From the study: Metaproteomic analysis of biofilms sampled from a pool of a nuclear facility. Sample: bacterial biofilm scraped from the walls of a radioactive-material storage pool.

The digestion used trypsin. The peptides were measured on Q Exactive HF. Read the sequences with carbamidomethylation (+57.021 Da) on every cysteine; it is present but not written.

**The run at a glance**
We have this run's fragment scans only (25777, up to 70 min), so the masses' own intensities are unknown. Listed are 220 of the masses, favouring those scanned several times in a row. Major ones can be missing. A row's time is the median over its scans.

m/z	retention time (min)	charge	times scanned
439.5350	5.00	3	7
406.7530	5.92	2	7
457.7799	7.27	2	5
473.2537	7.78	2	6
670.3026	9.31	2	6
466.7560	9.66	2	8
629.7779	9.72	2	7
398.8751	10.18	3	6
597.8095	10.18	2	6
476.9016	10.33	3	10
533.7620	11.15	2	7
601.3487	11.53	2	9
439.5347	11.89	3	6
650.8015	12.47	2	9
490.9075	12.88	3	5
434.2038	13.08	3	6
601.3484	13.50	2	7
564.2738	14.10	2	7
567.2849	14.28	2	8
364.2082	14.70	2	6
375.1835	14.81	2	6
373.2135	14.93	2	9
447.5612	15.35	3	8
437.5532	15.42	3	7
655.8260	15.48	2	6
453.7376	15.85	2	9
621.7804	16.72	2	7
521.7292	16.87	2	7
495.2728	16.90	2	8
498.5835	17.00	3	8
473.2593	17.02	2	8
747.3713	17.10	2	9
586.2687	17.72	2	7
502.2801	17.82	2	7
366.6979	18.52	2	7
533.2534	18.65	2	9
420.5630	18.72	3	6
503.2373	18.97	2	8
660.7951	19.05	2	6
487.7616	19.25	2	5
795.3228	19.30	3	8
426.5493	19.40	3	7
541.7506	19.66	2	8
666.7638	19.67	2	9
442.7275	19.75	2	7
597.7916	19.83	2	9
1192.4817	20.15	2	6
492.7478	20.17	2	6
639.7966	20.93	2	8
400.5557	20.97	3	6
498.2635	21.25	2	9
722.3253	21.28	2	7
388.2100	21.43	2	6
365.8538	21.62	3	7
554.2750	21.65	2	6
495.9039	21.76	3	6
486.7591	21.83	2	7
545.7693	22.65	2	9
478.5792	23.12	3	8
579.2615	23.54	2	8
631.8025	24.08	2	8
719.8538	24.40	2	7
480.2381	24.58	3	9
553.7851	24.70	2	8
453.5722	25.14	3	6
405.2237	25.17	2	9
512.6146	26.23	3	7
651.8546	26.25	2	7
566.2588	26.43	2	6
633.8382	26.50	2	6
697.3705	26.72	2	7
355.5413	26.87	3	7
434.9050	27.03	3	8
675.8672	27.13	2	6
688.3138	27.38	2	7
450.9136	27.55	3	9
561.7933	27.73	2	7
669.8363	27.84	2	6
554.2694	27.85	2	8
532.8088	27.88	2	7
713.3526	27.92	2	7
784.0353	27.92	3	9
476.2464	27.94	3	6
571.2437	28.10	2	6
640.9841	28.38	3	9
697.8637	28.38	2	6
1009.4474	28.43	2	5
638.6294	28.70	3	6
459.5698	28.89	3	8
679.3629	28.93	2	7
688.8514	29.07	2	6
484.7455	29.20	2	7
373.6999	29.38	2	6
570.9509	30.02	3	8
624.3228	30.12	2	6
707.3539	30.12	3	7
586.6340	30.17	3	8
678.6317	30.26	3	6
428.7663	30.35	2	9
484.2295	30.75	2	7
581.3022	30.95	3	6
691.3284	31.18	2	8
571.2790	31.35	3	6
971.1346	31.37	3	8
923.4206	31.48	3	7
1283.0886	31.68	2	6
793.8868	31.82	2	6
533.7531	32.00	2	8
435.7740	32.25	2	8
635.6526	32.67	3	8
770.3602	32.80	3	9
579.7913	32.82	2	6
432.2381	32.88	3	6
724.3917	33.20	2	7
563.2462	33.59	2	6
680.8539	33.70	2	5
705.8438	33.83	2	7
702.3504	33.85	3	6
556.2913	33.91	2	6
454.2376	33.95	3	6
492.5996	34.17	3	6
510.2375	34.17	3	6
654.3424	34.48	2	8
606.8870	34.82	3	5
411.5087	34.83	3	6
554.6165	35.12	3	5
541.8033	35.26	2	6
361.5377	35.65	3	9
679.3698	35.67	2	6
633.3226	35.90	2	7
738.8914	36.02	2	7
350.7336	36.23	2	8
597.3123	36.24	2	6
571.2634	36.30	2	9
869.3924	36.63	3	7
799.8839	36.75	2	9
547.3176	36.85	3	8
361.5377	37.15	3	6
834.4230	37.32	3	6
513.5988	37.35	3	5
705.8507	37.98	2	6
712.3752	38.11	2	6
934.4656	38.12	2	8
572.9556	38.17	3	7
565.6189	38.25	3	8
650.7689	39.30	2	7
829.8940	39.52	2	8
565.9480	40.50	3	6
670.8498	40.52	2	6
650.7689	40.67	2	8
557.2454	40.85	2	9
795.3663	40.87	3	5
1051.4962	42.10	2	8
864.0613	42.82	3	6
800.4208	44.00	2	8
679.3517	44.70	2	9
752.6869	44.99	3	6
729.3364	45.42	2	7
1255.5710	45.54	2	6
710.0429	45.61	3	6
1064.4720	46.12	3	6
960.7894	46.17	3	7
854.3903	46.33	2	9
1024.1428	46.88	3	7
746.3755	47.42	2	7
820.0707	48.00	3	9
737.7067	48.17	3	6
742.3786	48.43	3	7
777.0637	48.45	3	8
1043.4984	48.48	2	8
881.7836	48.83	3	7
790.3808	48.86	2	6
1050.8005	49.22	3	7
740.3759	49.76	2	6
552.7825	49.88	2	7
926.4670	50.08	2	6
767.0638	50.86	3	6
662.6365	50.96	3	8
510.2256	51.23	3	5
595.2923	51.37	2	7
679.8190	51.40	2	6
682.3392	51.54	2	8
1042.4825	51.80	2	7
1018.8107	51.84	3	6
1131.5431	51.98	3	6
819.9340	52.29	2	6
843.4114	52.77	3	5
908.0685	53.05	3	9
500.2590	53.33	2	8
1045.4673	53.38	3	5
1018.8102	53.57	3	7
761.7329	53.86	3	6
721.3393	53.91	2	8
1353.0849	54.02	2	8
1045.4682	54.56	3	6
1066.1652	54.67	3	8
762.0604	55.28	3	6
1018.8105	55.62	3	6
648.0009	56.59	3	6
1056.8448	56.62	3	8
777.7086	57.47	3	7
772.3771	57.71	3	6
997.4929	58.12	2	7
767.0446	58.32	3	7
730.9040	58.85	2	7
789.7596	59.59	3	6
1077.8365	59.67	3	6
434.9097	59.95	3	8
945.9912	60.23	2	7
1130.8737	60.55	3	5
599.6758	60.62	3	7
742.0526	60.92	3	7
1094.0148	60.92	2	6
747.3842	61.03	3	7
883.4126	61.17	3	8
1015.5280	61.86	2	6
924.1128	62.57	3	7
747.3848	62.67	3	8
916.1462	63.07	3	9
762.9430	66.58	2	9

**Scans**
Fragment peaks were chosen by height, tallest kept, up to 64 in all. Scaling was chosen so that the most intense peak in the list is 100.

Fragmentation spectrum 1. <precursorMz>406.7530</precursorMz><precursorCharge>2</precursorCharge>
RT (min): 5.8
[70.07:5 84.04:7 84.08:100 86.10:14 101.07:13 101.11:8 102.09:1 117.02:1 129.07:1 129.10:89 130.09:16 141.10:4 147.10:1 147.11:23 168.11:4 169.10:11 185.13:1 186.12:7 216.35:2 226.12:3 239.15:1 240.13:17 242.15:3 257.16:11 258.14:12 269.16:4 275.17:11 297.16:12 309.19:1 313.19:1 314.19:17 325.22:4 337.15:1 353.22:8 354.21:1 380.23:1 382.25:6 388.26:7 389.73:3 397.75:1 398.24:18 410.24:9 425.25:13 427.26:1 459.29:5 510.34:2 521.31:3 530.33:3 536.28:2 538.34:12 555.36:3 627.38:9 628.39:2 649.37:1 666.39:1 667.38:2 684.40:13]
Assignments:
* 147.11 = y1
* 275.17 = y2
* 388.26 = y3
* 459.29 = y4
* 530.33 = y5
* 627.38 = y6
* 314.19 = y6^2
* 684.40 = y7
* 186.12 = b2
* 354.21 = b4
* 425.25 = b5
* 538.34 = b6
* 666.39 = b7
* 129.10 = y1-H2O
* 130.09 = y1-NH3
* 257.16 = y2-H2O
* 258.14 = y2-NH3
* 667.38 = y7-NH3
* 168.11 = b2-H2O
* 169.10 = b2-NH3
* 521.31 = b6-NH3
* 649.37 = b7-NH3
* 101.11 = a1
* 397.75 = p-H2O^2
* 398.24 = p-NH3^2
* 185.13 = int. AI
* 226.12 = int. GPA
* 240.13 = int. PAA
* 242.15 = int. IQ
* 297.16 = int. GPAA
* 313.19 = int. AIQ
* 353.22 = int. PAAI
* 70.07 = imm. P
* 84.04 = imm. Q-NH3
* 84.08 = imm. K-NH3
* 86.10 = imm. L/I
* 101.07 = imm. Q
Top hit: KGPAAIQK
How sure: firm, 99%
Also possible: nothing close

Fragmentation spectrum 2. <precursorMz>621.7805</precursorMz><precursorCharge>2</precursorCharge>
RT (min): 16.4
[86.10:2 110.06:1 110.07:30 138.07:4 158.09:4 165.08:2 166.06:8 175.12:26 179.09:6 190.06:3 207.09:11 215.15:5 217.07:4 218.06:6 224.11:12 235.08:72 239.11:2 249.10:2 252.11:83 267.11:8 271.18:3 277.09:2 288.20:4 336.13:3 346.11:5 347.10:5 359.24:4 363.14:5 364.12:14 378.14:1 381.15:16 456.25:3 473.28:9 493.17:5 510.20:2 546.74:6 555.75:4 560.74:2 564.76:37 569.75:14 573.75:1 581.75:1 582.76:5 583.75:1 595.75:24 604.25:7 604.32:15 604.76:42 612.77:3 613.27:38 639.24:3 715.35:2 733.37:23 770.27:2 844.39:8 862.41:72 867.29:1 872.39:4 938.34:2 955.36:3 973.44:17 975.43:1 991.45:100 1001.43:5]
Assignments:
* 175.12 = y1
* 288.20 = y2
* 359.24 = y3
* 473.28 = y4
* 604.32 = y5
* 733.37 = y6
* 862.41 = y7
* 991.45 = y8
* 564.76 = y9^2
* 252.11 = b2
* 381.15 = b3
* 510.20 = b4
* 639.24 = b5
* 770.27 = b6
* 955.36 = b8
* 158.09 = y1-NH3
* 271.18 = y2-NH3
* 456.25 = y4-NH3
* 715.35 = y6-H2O
* 844.39 = y7-H2O
* 973.44 = y8-H2O
* 555.75 = y9-H2O^2
* 235.08 = b2-NH3
* 363.14 = b3-H2O
* 364.12 = b3-NH3
* 493.17 = b4-NH3
* 867.29 = b7-NH3
* 938.34 = b8-NH3
* 224.11 = a2
* 612.77 = p-H2O^2
* 613.27 = p-NH3^2
* 239.11 = int. HE-CO
* 249.10 = int. HE-H2O
* 267.11 = int. HE
* 86.10 = imm. L/I
* 110.07 = imm. H
Top hit: NHEEEMNALR
How sure: firm, 99%
Also possible: nothing close

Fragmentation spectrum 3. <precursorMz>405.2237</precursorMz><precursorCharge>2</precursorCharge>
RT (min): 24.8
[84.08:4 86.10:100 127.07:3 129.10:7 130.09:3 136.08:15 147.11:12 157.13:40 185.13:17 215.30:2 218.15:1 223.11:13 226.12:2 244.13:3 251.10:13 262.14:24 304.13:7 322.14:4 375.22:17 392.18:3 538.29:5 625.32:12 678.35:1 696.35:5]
Assignments:
* 147.11 = y1
* 262.14 = y2
* 375.22 = y3
* 538.29 = y4
* 625.32 = y5
* 696.35 = y6
* 185.13 = b2
* 129.10 = y1-H2O
* 130.09 = y1-NH3
* 244.13 = y2-H2O
* 678.35 = y6-H2O
* 157.13 = a2
* 223.11 = int. SY-CO
* 251.10 = int. SY
* 304.13 = int. ASY-H2O
* 322.14 = int. ASY
* 392.18 = int. YLD
* 84.08 = imm. K-NH3
* 86.10 = imm. L/I
* 136.08 = imm. Y
Top hit: LASYLDK
How sure: firm, 99%
Also possible: nothing close

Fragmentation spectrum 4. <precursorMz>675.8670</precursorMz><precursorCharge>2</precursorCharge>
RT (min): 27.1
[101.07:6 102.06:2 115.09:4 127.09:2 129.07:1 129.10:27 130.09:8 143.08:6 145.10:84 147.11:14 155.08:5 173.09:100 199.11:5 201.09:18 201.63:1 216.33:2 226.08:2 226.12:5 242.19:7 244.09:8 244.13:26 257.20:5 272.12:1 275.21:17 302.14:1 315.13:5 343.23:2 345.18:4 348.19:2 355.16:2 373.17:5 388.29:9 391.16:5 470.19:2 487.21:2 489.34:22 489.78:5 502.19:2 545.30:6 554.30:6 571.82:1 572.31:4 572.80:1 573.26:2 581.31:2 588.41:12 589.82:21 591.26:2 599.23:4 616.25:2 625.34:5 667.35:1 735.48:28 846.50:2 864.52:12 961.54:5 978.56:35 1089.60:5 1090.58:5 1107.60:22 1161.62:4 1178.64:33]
Assignments:
* 147.11 = y1
* 275.21 = y2
* 388.29 = y3
* 489.34 = y4
* 588.41 = y5
* 735.48 = y6
* 864.52 = y7
* 978.56 = y8
* 489.78 = y8^2
* 1107.60 = y9
* 554.30 = y9^2
* 1178.64 = y10
* 589.82 = y10^2
* 625.34 = y11^2
* 173.09 = b2
* 244.13 = b3
* 373.17 = b4
* 487.21 = b5
* 616.25 = b6
* 129.10 = y1-H2O
* 130.09 = y1-NH3
* 257.20 = y2-H2O
* 961.54 = y8-NH3
* 1089.60 = y9-H2O
* 1090.58 = y9-NH3
* 545.30 = y9-H2O^2
* 1161.62 = y10-NH3
* 581.31 = y10-NH3^2
* 155.08 = b2-H2O
* 226.12 = b3-H2O
* 355.16 = b4-H2O
* 470.19 = b5-NH3
* 599.23 = b6-NH3
* 145.10 = a2
* 345.18 = a4
* 667.35 = p-NH3^2
* 115.09 = int. AA-CO
* 143.08 = int. AA
* 201.09 = int. AE
* 226.08 = int. EN-H2O
* 242.19 = int. LK
* 244.09 = int. EN
* 272.12 = int. AAE
* 315.13 = int. AEN
* 343.23 = int. TLK
* 348.19 = int. FVT
* 391.16 = int. NEF
* 102.06 = imm. E
Top hit: TAAENEFVTLKK
How sure: firm, 99%
Also possible: nothing close

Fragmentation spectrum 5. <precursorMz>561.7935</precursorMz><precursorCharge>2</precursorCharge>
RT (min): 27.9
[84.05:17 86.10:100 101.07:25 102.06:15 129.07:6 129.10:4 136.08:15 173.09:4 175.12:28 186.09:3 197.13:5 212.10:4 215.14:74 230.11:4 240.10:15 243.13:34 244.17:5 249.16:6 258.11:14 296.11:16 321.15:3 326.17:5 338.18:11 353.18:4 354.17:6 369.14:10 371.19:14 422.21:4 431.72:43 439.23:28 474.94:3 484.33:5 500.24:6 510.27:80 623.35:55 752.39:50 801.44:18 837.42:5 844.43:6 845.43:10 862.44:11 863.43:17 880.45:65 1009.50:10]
Assignments:
* 175.12 = y1
* 338.18 = y2
* 439.23 = y3
* 510.27 = y4
* 623.35 = y5
* 752.39 = y6
* 880.45 = y7
* 1009.50 = y8
* 243.13 = b2
* 371.19 = b3
* 500.24 = b4
* 321.15 = y2-NH3
* 422.21 = y3-NH3
* 862.44 = y7-H2O
* 863.43 = y7-NH3
* 431.72 = y7-H2O^2
* 353.18 = b3-H2O
* 354.17 = b3-NH3
* 215.14 = a2
* 173.09 = int. AT
* 230.11 = int. EQ-CO
* 240.10 = int. EQ-H2O
* 258.11 = int. EQ
* 84.05 = imm. E-H2O
* 86.10 = imm. L/I
* 101.07 = imm. Q
* 102.06 = imm. E
* 136.08 = imm. Y
Top hit: LEQEIATYR
How sure: firm, 99%
Also possible: nothing close

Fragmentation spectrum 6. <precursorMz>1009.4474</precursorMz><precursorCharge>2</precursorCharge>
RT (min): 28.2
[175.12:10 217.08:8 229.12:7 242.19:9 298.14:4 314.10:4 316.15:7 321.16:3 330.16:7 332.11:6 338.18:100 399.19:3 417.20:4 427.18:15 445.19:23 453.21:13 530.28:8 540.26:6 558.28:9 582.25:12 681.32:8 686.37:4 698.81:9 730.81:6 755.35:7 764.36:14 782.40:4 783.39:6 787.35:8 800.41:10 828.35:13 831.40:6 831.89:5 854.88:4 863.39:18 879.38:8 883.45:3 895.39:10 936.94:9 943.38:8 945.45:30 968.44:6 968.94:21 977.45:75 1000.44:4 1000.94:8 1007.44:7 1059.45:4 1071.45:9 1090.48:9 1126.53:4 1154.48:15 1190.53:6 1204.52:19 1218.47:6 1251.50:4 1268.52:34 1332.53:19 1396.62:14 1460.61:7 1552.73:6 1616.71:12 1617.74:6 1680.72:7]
Assignments:
* 175.12 = y1
* 338.18 = y2
* 453.21 = y3
* 582.25 = y4
* 681.32 = y5
* 828.35 = y6
* 943.38 = y7
* 1071.45 = y8
* 1218.47 = y9
* 1332.53 = y10
* 1460.61 = y11
* 730.81 = y11^2
* 787.35 = y12^2
* 895.39 = y14^2
* 229.12 = b2
* 316.15 = b3
* 445.19 = b4
* 558.28 = b5
* 686.37 = b6
* 800.41 = b7
* 1190.53 = b10
* 1680.72 = b14
* 321.16 = y2-NH3
* 764.36 = y6-CH4SO
* 879.38 = y7-CH4SO
* 1007.44 = y8-CH4SO
* 1154.48 = y9-CH4SO
* 1268.52 = y10-CH4SO
* 1396.62 = y11-CH4SO
* 698.81 = y11-CH4SO^2
* 755.35 = y12-CH4SO^2
* 863.39 = y14-CH4SO^2
* 298.14 = b3-H2O
* 427.18 = b4-H2O
* 540.26 = b5-H2O
* 782.40 = b7-H2O
* 783.39 = b7-NH3
* 883.45 = b8-CH4SO
* 1126.53 = b10-CH4SO
* 1616.71 = b14-CH4SO
* 417.20 = a4
* 530.28 = a5
* 977.45 = p-CH4SO^2
* 1000.44 = p-H2O^2
* 1000.94 = p-NH3^2
* 217.08 = int. SE
* 242.19 = int. LK
* 314.10 = int. DSE-H2O
* 330.16 = int. SEL
* 332.11 = int. DSE
Top hit: LDSELKNM[+15.9949]QDM[+15.9949]VEDYR
How sure: firm, 99%
Also possible: nothing close

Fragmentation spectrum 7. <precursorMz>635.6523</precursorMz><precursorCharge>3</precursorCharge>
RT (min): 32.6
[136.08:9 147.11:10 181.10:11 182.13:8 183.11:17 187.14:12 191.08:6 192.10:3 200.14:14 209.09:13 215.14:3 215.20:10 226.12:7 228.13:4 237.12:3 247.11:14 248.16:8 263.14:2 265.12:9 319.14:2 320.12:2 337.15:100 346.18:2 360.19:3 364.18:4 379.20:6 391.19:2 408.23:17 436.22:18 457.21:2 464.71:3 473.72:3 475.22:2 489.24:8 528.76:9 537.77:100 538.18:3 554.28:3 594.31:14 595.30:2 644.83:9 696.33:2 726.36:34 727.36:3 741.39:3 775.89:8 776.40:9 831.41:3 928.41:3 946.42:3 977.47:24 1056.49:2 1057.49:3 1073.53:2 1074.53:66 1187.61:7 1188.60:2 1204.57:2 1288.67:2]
Assignments:
* 147.11 = y1
* 248.16 = y2
* 379.20 = y3
* 319.14 = y5^2
* 977.47 = y8
* 489.24 = y8^2
* 1074.53 = y9
* 537.77 = y9^2
* 1187.61 = y10
* 594.31 = y10^2
* 644.83 = y11^2
* 726.36 = y12^2
* 775.89 = y13^2
* 181.10 = y3-H2O^2
* 1057.49 = y9-NH3
* 528.76 = y9-H2O^2
* 209.09 = b2-H2O
* 337.15 = b3-H2O
* 436.22 = b4-H2O
* 187.14 = int. TL-CO
* 200.14 = int. QV-CO
* 215.14 = int. TL
* 226.12 = int. PQ
* 228.13 = int. QV
* 237.12 = int. YT-CO
* 247.11 = int. YT-H2O
* 263.14 = int. VY
* 265.12 = int. YT
* 346.18 = int. VYT-H2O
* 364.18 = int. VYT
* 391.19 = int. QVY
* 696.33 = int. PPSREE
* 136.08 = imm. Y
* 776.40 = y13^2 13C
Top hit: EPQVYTLPPSREEMTK
How sure: firm, 99%
Also possible: nothing close

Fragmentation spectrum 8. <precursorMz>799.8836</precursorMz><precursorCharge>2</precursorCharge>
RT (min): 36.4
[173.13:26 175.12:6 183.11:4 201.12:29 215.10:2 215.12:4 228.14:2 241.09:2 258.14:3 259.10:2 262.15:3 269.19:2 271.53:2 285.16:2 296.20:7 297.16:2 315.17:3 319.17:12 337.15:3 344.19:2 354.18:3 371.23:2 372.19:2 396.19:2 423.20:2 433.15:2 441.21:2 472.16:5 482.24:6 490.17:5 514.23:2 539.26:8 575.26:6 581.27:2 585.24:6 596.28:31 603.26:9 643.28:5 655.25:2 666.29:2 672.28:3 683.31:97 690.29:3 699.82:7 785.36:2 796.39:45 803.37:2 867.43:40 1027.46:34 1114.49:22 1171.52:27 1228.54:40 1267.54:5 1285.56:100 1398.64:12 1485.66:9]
Assignments:
* 175.12 = y1
* 262.15 = y2
* 319.17 = y3
* 482.24 = y4
* 539.26 = y5
* 596.28 = y6
* 683.31 = y7
* 796.39 = y8
* 867.43 = y9
* 1027.46 = y10
* 514.23 = y10^2
* 1114.49 = y11
* 1171.52 = y12
* 1228.54 = y13
* 1285.56 = y14
* 643.28 = y14^2
* 1398.64 = y15
* 699.82 = y15^2
* 1485.66 = y16
* 201.12 = b2
* 371.23 = b4
* 803.37 = b9
* 666.29 = y7-NH3
* 1267.54 = y14-H2O
* 183.11 = b2-H2O
* 296.20 = b3-H2O
* 785.36 = b9-H2O
* 173.13 = a2
* 228.14 = int. IGG
* 258.14 = int. SIG
* 259.10 = int. GGGS
* 285.16 = int. IGGG
* 315.17 = int. SIGG
Top hit: ISIGGGSCAISGGYGSR
How sure: firm, 99%
Also possible: nothing close

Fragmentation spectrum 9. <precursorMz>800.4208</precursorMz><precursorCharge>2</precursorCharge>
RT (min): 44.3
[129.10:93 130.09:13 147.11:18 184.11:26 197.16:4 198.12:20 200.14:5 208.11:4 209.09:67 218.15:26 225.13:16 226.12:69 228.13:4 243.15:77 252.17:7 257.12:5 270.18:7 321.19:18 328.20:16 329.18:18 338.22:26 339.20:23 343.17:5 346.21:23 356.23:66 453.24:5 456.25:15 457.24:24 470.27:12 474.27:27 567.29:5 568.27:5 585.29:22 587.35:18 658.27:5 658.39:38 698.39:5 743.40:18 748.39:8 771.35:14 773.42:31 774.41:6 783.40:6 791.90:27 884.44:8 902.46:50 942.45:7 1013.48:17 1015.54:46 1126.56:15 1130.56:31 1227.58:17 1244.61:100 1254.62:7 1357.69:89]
Assignments:
* 147.11 = y1
* 218.15 = y2
* 346.21 = y3
* 474.27 = y4
* 587.35 = y5
* 658.39 = y6
* 773.42 = y7
* 902.46 = y8
* 1015.54 = y9
* 1130.56 = y10
* 1244.61 = y11
* 1357.69 = y12
* 743.40 = y13^2
* 243.15 = b2
* 356.23 = b3
* 470.27 = b4
* 585.29 = b5
* 698.39 = b6
* 942.45 = b8
* 1013.48 = b9
* 1126.56 = b10
* 1254.62 = b11
* 129.10 = y1-H2O
* 130.09 = y1-NH3
* 200.14 = y2-H2O
* 328.20 = y3-H2O
* 329.18 = y3-NH3
* 456.25 = y4-H2O
* 457.24 = y4-NH3
* 884.44 = y8-H2O
* 1227.58 = y11-NH3
* 225.13 = b2-H2O
* 226.12 = b2-NH3
* 338.22 = b3-H2O
* 339.20 = b3-NH3
* 453.24 = b4-NH3
* 567.29 = b5-H2O
* 568.27 = b5-NH3
* 791.90 = p-NH3^2
* 228.13 = int. LN
* 257.12 = int. QQ
Top hit: NKLNDLEDALQQAK
How sure: firm, 99%
Also possible: nothing close

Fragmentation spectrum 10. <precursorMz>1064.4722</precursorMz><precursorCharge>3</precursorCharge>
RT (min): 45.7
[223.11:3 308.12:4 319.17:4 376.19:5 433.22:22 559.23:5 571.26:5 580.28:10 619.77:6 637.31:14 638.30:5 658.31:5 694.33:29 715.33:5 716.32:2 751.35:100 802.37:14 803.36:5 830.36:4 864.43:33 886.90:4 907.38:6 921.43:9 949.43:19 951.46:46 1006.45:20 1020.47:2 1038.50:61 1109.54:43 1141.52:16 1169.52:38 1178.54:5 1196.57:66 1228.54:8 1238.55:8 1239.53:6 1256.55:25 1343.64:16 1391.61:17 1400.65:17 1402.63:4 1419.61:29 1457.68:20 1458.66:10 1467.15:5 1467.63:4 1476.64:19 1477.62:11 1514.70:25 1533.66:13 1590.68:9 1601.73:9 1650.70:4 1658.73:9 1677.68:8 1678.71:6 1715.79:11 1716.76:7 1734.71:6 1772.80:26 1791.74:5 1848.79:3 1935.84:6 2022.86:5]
Assignments:
* 319.17 = y3
* 376.19 = y4
* 433.22 = y5
* 580.28 = y6
* 637.31 = y7
* 694.33 = y8
* 751.35 = y9
* 864.43 = y10
* 951.46 = y11
* 1038.50 = y12
* 1109.54 = y13
* 1196.57 = y14
* 1343.64 = y15
* 1400.65 = y16
* 1457.68 = y17
* 1514.70 = y18
* 1601.73 = y19
* 1658.73 = y20
* 1715.79 = y21
* 1772.80 = y22
* 886.90 = y22^2
* 1935.84 = y23
* 658.31 = b7
* 715.33 = b8
* 802.37 = b9
* 949.43 = b10
* 1006.45 = b11
* 1169.52 = b12
* 1256.55 = b13
* 1419.61 = b14
* 1476.64 = b15
* 1533.66 = b16
* 1590.68 = b17
* 1791.74 = b20
* 1848.79 = b21
* 1178.54 = y14-H2O
* 1238.55 = b13-H2O
* 1239.53 = b13-NH3
* 619.77 = b13-H2O^2
* 830.36 = b18-H2O^2
* 921.43 = a10
* 1141.52 = a12
* 1391.61 = a14
* 308.12 = int. GYS
Top hit: VCGR[+14.0157]GGGGSFGYSYGGGSGGGFSASSLGGGFGGGSR
How sure: fair, 80%
Also possible: nothing close

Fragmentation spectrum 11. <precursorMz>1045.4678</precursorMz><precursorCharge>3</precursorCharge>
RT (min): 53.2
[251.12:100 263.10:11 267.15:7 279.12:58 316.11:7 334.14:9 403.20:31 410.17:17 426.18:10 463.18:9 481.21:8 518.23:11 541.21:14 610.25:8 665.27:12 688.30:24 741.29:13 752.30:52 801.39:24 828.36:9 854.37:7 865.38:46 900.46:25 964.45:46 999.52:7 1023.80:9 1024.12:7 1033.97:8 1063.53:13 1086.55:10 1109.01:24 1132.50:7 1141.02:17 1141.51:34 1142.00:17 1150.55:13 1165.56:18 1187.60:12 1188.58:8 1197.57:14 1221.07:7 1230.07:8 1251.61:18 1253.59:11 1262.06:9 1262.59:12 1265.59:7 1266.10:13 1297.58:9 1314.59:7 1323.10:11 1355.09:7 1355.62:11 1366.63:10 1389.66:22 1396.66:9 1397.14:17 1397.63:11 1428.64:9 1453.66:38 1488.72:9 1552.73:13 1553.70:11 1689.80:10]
Assignments:
* 403.20 = y3
* 518.23 = y4
* 665.27 = y5
* 752.30 = y6
* 865.38 = y7
* 964.45 = y8
* 1063.53 = y9
* 1150.55 = y10
* 1251.61 = y11
* 1366.63 = y12
* 1453.66 = y13
* 1552.73 = y14
* 1689.80 = y15
* 1141.02 = y20^2
* 1197.57 = y21^2
* 1262.06 = y22^2
* 1297.58 = y23^2
* 1355.09 = y24^2
* 1428.64 = y25^2
* 279.12 = b2
* 426.18 = b3
* 541.21 = b4
* 741.29 = b6
* 854.37 = b7
* 688.30 = y6-CH4SO
* 801.39 = y7-CH4SO
* 900.46 = y8-CH4SO
* 999.52 = y9-CH4SO
* 1086.55 = y10-CH4SO
* 1187.60 = y11-CH4SO
* 1389.66 = y13-CH4SO
* 1109.01 = y20-CH4SO^2
* 1132.50 = y20-NH3^2
* 1165.56 = y21-CH4SO^2
* 1230.07 = y22-CH4SO^2
* 1253.59 = y22-NH3^2
* 1265.59 = y23-CH4SO^2
* 251.12 = a2
* 263.10 = int. FD
* 316.11 = int. DAE
* 334.14 = int. FDA
* 410.17 = int. FFD
* 463.18 = int. FDAE
* 481.21 = int. FFDA
* 1141.51 = y20^2 13C
* 1266.10 = y23-CH4SO^2 13C
Top hit: MFFDAELSQM[+15.9949]QTHVSDTSVVLSM[+15.9949]DNNR
How sure: firm, 99%
Also possible: nothing close

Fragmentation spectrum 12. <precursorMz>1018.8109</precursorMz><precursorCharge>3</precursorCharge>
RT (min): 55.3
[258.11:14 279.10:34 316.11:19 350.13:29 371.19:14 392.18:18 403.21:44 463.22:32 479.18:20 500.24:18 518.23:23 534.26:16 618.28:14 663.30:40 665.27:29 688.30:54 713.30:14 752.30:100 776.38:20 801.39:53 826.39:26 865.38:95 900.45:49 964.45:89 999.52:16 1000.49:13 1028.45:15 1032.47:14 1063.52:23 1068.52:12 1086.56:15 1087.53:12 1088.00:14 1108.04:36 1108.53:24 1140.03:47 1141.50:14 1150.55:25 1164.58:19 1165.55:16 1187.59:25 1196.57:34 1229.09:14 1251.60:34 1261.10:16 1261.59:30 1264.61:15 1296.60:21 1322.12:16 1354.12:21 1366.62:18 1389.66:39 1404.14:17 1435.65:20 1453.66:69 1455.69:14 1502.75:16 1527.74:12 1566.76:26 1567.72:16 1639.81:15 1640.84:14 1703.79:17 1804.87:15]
Assignments:
* 403.21 = y3
* 518.23 = y4
* 665.27 = y5
* 752.30 = y6
* 865.38 = y7
* 964.45 = y8
* 1063.52 = y9
* 1150.55 = y10
* 1251.60 = y11
* 1366.62 = y12
* 1453.66 = y13
* 1566.76 = y14
* 1703.79 = y15
* 1804.87 = y16
* 1032.47 = y18^2
* 1140.03 = y20^2
* 1196.57 = y21^2
* 1261.10 = y22^2
* 1296.60 = y23^2
* 1354.12 = y24^2
* 1435.65 = y25^2
* 463.22 = b4
* 534.26 = b5
* 663.30 = b6
* 776.38 = b7
* 801.39 = b14^2
* 688.30 = y6-CH4SO
* 900.45 = y8-CH4SO
* 999.52 = y9-CH4SO
* 1086.56 = y10-CH4SO
* 1389.66 = y13-CH4SO
* 1502.75 = y14-CH4SO
* 1639.81 = y15-CH4SO
* 1088.00 = y19-NH3^2
* 1164.58 = y21-CH4SO^2
* 1229.09 = y22-CH4SO^2
* 1264.61 = y23-CH4SO^2
* 1322.12 = y24-CH4SO^2
* 279.10 = int. YD
* 316.11 = int. DAE
* 350.13 = int. YDA
* 392.18 = int. LYD
* 479.18 = int. YDAE
Top hit: ALYDAELSQMQTHISDTSVVLSM[+15.9949]DNNR
How sure: firm, 99%
Also possible: nothing close

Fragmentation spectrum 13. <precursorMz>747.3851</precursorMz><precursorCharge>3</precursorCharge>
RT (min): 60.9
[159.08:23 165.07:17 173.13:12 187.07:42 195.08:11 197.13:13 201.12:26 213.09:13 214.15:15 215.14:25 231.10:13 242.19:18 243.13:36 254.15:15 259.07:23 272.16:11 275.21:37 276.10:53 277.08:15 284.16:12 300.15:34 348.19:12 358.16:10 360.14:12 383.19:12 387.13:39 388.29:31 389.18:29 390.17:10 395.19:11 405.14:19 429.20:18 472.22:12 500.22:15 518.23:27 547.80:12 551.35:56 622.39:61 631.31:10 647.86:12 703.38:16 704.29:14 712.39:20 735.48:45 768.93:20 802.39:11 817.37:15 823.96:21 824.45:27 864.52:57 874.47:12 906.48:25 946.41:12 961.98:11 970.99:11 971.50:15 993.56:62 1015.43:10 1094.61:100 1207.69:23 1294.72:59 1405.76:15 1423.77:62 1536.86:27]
Assignments:
* 275.21 = y2
* 388.29 = y3
* 551.35 = y4
* 622.39 = y5
* 735.48 = y6
* 864.52 = y7
* 993.56 = y8
* 1094.61 = y9
* 547.80 = y9^2
* 1207.69 = y10
* 1294.72 = y11
* 647.86 = y11^2
* 1423.77 = y12
* 712.39 = y12^2
* 1536.86 = y13
* 768.93 = y13^2
* 906.48 = y15^2
* 970.99 = y16^2
* 187.07 = b2
* 300.15 = b3
* 429.20 = b4
* 704.29 = b6
* 817.37 = b7
* 946.41 = b8
* 1405.76 = y12-H2O
* 703.38 = y12-H2O^2
* 824.45 = y14-NH3^2
* 961.98 = y16-H2O^2
* 1015.43 = b9-H2O
* 159.08 = a2
* 272.16 = a3
* 173.13 = int. SL-CO
* 197.13 = int. LT-H2O
* 201.12 = int. SL
* 213.09 = int. TE-H2O
* 215.14 = int. LT
* 231.10 = int. TE
* 242.19 = int. LK
* 243.13 = int. LE
* 259.07 = int. EM[+15.9949]-H2O
* 276.10 = int. M[+15.9949]Q
* 277.08 = int. EM[+15.9949]
* 348.19 = int. LAY
* 358.16 = int. DLE
* 360.14 = int. TEE
* 387.13 = int. EM[+15.9949]Q-H2O
* 389.18 = int. M[+15.9949]QI
* 405.14 = int. EM[+15.9949]Q
* 518.23 = int. LEM[+15.9949]Q
* 971.50 = y16^2 13C
Top hit: ADLEM[+15.9949]QIESLTEELAYLKK
How sure: firm, 99%
Also possible: nothing close

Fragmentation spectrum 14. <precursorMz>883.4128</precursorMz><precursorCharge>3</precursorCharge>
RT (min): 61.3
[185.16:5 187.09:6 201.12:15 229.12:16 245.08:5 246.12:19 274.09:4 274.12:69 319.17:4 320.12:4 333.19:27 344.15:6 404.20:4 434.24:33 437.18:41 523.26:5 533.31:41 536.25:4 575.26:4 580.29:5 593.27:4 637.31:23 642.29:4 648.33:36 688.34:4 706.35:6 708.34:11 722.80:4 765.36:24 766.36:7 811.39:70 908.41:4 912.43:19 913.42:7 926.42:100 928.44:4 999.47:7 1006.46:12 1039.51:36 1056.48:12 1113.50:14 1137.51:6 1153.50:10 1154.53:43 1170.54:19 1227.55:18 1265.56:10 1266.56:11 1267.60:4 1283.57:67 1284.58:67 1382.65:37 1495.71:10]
Assignments:
* 333.19 = y3
* 434.24 = y4
* 533.31 = y5
* 648.33 = y6
* 811.39 = y7
* 926.42 = y8
* 1039.51 = y9
* 1154.53 = y10
* 1283.57 = y11
* 642.29 = y11^2
* 1382.65 = y12
* 1495.71 = y13
* 274.12 = b2
* 437.18 = b3
* 536.25 = b4
* 593.27 = b5
* 706.35 = b6
* 1006.46 = b10
* 1153.50 = b11
* 908.41 = y8-H2O
* 1137.51 = y10-NH3
* 1265.56 = y11-H2O
* 575.26 = b5-H2O
* 688.34 = b6-H2O
* 246.12 = a2
* 201.12 = int. VT
* 229.12 = int. VE
* 245.08 = int. ED
* 344.15 = int. VED
* 1266.56 = y11-H2O 13C
* 1284.58 = y11 13C
Top hit: SWYVGIEGGGM[+15.9949]IVEDIDYDVTGTR
How sure: firm, 99%
Also possible: nothing close

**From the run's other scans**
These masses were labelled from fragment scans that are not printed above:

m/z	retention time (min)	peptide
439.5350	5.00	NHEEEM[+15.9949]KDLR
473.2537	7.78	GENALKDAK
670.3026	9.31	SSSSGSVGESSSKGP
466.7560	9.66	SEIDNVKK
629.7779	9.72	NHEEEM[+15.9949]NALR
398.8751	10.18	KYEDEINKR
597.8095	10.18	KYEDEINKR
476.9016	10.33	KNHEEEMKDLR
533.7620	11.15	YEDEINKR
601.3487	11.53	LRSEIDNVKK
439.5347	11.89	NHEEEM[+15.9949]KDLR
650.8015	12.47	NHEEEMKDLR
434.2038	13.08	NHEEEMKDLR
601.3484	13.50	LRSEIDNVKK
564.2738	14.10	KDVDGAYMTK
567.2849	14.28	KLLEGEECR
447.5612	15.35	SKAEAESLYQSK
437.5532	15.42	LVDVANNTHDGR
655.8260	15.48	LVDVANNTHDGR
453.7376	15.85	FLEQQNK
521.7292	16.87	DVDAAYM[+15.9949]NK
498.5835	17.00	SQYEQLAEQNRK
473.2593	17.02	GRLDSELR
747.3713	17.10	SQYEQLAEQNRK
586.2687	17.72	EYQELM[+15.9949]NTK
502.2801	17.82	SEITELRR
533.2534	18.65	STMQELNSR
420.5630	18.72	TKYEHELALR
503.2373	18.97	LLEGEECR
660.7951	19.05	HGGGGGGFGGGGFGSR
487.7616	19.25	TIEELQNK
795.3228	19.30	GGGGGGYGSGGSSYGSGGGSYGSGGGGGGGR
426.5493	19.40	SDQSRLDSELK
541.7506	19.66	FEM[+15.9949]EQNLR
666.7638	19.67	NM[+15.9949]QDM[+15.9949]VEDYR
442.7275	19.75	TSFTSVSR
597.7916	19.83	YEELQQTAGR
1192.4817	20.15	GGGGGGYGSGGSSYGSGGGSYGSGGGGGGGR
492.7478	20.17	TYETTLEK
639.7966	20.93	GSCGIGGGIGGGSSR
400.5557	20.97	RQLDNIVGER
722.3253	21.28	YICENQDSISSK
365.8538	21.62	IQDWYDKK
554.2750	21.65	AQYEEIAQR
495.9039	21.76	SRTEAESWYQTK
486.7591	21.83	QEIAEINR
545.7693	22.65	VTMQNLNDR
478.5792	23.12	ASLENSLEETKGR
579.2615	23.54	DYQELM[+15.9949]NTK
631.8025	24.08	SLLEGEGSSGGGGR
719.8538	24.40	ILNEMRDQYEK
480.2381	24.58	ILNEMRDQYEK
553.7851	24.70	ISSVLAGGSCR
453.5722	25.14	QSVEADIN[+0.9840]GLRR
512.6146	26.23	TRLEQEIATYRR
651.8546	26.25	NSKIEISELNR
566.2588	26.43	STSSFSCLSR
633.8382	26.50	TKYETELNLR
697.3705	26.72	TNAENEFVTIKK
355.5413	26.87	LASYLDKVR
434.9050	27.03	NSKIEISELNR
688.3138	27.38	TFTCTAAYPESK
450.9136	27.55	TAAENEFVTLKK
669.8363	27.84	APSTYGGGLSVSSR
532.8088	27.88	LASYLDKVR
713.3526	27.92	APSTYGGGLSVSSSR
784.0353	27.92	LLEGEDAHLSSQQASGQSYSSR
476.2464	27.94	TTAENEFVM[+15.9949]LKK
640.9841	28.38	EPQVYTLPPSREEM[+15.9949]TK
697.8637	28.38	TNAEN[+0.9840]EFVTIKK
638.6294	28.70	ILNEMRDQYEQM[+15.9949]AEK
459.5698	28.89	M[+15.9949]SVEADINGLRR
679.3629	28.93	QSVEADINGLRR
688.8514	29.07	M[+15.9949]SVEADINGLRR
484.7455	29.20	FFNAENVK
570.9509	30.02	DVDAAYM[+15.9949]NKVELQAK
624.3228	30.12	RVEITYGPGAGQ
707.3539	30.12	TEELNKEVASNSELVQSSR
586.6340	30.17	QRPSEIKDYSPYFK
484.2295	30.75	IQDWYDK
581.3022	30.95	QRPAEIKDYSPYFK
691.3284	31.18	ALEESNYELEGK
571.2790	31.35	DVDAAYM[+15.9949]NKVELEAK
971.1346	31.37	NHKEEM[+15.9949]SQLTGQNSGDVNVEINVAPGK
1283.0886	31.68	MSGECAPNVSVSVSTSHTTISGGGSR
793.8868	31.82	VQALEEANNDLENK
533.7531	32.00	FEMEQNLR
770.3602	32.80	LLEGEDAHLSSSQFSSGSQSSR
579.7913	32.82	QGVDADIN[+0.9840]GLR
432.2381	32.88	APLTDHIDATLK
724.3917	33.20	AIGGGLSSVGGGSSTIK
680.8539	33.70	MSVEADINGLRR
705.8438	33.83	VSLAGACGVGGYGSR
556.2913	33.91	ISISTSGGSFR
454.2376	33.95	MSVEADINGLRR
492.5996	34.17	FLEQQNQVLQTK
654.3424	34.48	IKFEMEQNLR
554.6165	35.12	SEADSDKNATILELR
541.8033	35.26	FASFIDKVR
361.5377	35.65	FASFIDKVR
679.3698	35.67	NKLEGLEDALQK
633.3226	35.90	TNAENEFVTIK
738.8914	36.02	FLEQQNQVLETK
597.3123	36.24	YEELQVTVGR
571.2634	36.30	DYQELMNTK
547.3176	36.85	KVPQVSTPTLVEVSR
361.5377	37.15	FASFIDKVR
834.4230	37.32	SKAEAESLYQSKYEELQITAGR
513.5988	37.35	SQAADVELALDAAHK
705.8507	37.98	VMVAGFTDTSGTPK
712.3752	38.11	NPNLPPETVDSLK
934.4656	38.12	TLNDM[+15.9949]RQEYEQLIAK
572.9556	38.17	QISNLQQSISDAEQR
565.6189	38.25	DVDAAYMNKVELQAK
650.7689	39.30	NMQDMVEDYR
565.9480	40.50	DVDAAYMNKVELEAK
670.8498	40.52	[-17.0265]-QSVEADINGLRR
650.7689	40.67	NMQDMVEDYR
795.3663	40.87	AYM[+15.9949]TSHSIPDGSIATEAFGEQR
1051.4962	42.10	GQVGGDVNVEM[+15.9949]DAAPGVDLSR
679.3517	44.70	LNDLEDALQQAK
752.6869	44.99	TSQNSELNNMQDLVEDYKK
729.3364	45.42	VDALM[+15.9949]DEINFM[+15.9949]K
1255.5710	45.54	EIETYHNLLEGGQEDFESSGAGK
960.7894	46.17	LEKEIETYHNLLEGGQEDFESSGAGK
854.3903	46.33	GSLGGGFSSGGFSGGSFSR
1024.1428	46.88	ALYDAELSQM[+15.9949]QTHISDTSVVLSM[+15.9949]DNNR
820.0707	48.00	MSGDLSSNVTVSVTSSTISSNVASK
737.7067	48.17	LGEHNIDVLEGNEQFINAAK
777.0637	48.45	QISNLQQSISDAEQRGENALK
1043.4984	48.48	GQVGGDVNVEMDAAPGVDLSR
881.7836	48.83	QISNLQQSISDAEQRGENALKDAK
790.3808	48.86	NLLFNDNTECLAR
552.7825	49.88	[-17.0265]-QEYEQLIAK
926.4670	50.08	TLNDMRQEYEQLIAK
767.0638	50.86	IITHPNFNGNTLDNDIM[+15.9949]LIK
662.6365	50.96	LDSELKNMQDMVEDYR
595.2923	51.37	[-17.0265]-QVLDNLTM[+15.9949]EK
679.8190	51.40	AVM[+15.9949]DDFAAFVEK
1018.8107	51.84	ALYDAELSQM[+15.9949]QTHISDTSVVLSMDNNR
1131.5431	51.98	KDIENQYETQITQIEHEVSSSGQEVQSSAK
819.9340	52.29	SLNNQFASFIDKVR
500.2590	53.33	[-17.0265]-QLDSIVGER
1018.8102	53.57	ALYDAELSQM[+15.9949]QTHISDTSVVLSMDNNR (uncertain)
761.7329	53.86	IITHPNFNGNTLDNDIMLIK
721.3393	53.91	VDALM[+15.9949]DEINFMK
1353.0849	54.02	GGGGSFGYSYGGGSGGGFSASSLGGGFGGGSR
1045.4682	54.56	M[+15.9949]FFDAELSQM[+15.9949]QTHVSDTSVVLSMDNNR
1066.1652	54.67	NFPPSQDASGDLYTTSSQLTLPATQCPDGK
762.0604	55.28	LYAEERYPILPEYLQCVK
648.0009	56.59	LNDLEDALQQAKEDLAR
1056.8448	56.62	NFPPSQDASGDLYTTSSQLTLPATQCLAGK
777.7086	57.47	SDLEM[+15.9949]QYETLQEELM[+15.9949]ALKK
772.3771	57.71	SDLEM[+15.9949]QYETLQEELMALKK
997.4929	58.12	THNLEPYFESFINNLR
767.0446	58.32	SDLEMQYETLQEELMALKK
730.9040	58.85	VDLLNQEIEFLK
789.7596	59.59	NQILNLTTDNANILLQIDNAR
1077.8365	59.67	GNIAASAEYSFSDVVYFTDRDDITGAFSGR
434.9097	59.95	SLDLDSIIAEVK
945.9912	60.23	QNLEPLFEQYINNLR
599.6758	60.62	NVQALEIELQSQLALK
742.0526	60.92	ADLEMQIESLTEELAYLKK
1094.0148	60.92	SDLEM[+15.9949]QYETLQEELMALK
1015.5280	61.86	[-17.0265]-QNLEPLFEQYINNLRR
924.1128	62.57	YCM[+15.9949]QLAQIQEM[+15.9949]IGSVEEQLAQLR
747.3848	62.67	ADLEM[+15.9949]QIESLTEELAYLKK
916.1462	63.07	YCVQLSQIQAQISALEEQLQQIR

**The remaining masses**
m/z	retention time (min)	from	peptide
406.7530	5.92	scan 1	KGPAAIQK
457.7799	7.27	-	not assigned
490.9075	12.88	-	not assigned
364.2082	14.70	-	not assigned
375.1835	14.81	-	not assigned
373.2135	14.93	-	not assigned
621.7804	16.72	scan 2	NHEEEMNALR
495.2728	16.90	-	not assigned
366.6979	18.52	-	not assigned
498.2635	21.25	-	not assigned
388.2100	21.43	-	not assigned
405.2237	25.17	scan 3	LASYLDK
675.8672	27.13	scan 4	TAAENEFVTLKK
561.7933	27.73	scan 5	LEQEIATYR
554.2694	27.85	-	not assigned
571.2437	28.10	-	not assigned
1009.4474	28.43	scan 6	LDSELKNM[+15.9949]QDM[+15.9949]VEDYR
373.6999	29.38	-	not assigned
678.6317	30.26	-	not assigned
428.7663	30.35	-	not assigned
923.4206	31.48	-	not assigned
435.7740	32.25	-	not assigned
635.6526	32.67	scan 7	EPQVYTLPPSREEMTK
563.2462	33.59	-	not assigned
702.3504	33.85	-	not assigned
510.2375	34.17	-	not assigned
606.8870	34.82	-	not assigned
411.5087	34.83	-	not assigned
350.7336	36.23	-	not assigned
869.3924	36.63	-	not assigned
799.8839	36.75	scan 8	ISIGGGSCAISGGYGSR
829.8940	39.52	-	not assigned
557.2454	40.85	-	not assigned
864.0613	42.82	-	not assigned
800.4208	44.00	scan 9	NKLNDLEDALQQAK
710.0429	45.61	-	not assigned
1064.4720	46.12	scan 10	VCGR[+14.0157]GGGGSFGYSYGGGSGGGFSASSLGGGFGGGSR (uncertain)
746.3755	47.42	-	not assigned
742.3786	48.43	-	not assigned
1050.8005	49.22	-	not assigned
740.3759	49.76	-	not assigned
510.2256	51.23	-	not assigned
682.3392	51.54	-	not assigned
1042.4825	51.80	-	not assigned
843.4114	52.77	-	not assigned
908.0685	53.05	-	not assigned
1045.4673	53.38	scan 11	MFFDAELSQM[+15.9949]QTHVSDTSVVLSM[+15.9949]DNNR
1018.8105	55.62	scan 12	ALYDAELSQMQTHISDTSVVLSM[+15.9949]DNNR
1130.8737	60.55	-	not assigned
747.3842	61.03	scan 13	ADLEM[+15.9949]QIESLTEELAYLKK
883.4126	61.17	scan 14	SWYVGIEGGGM[+15.9949]IVEDIDYDVTGTR
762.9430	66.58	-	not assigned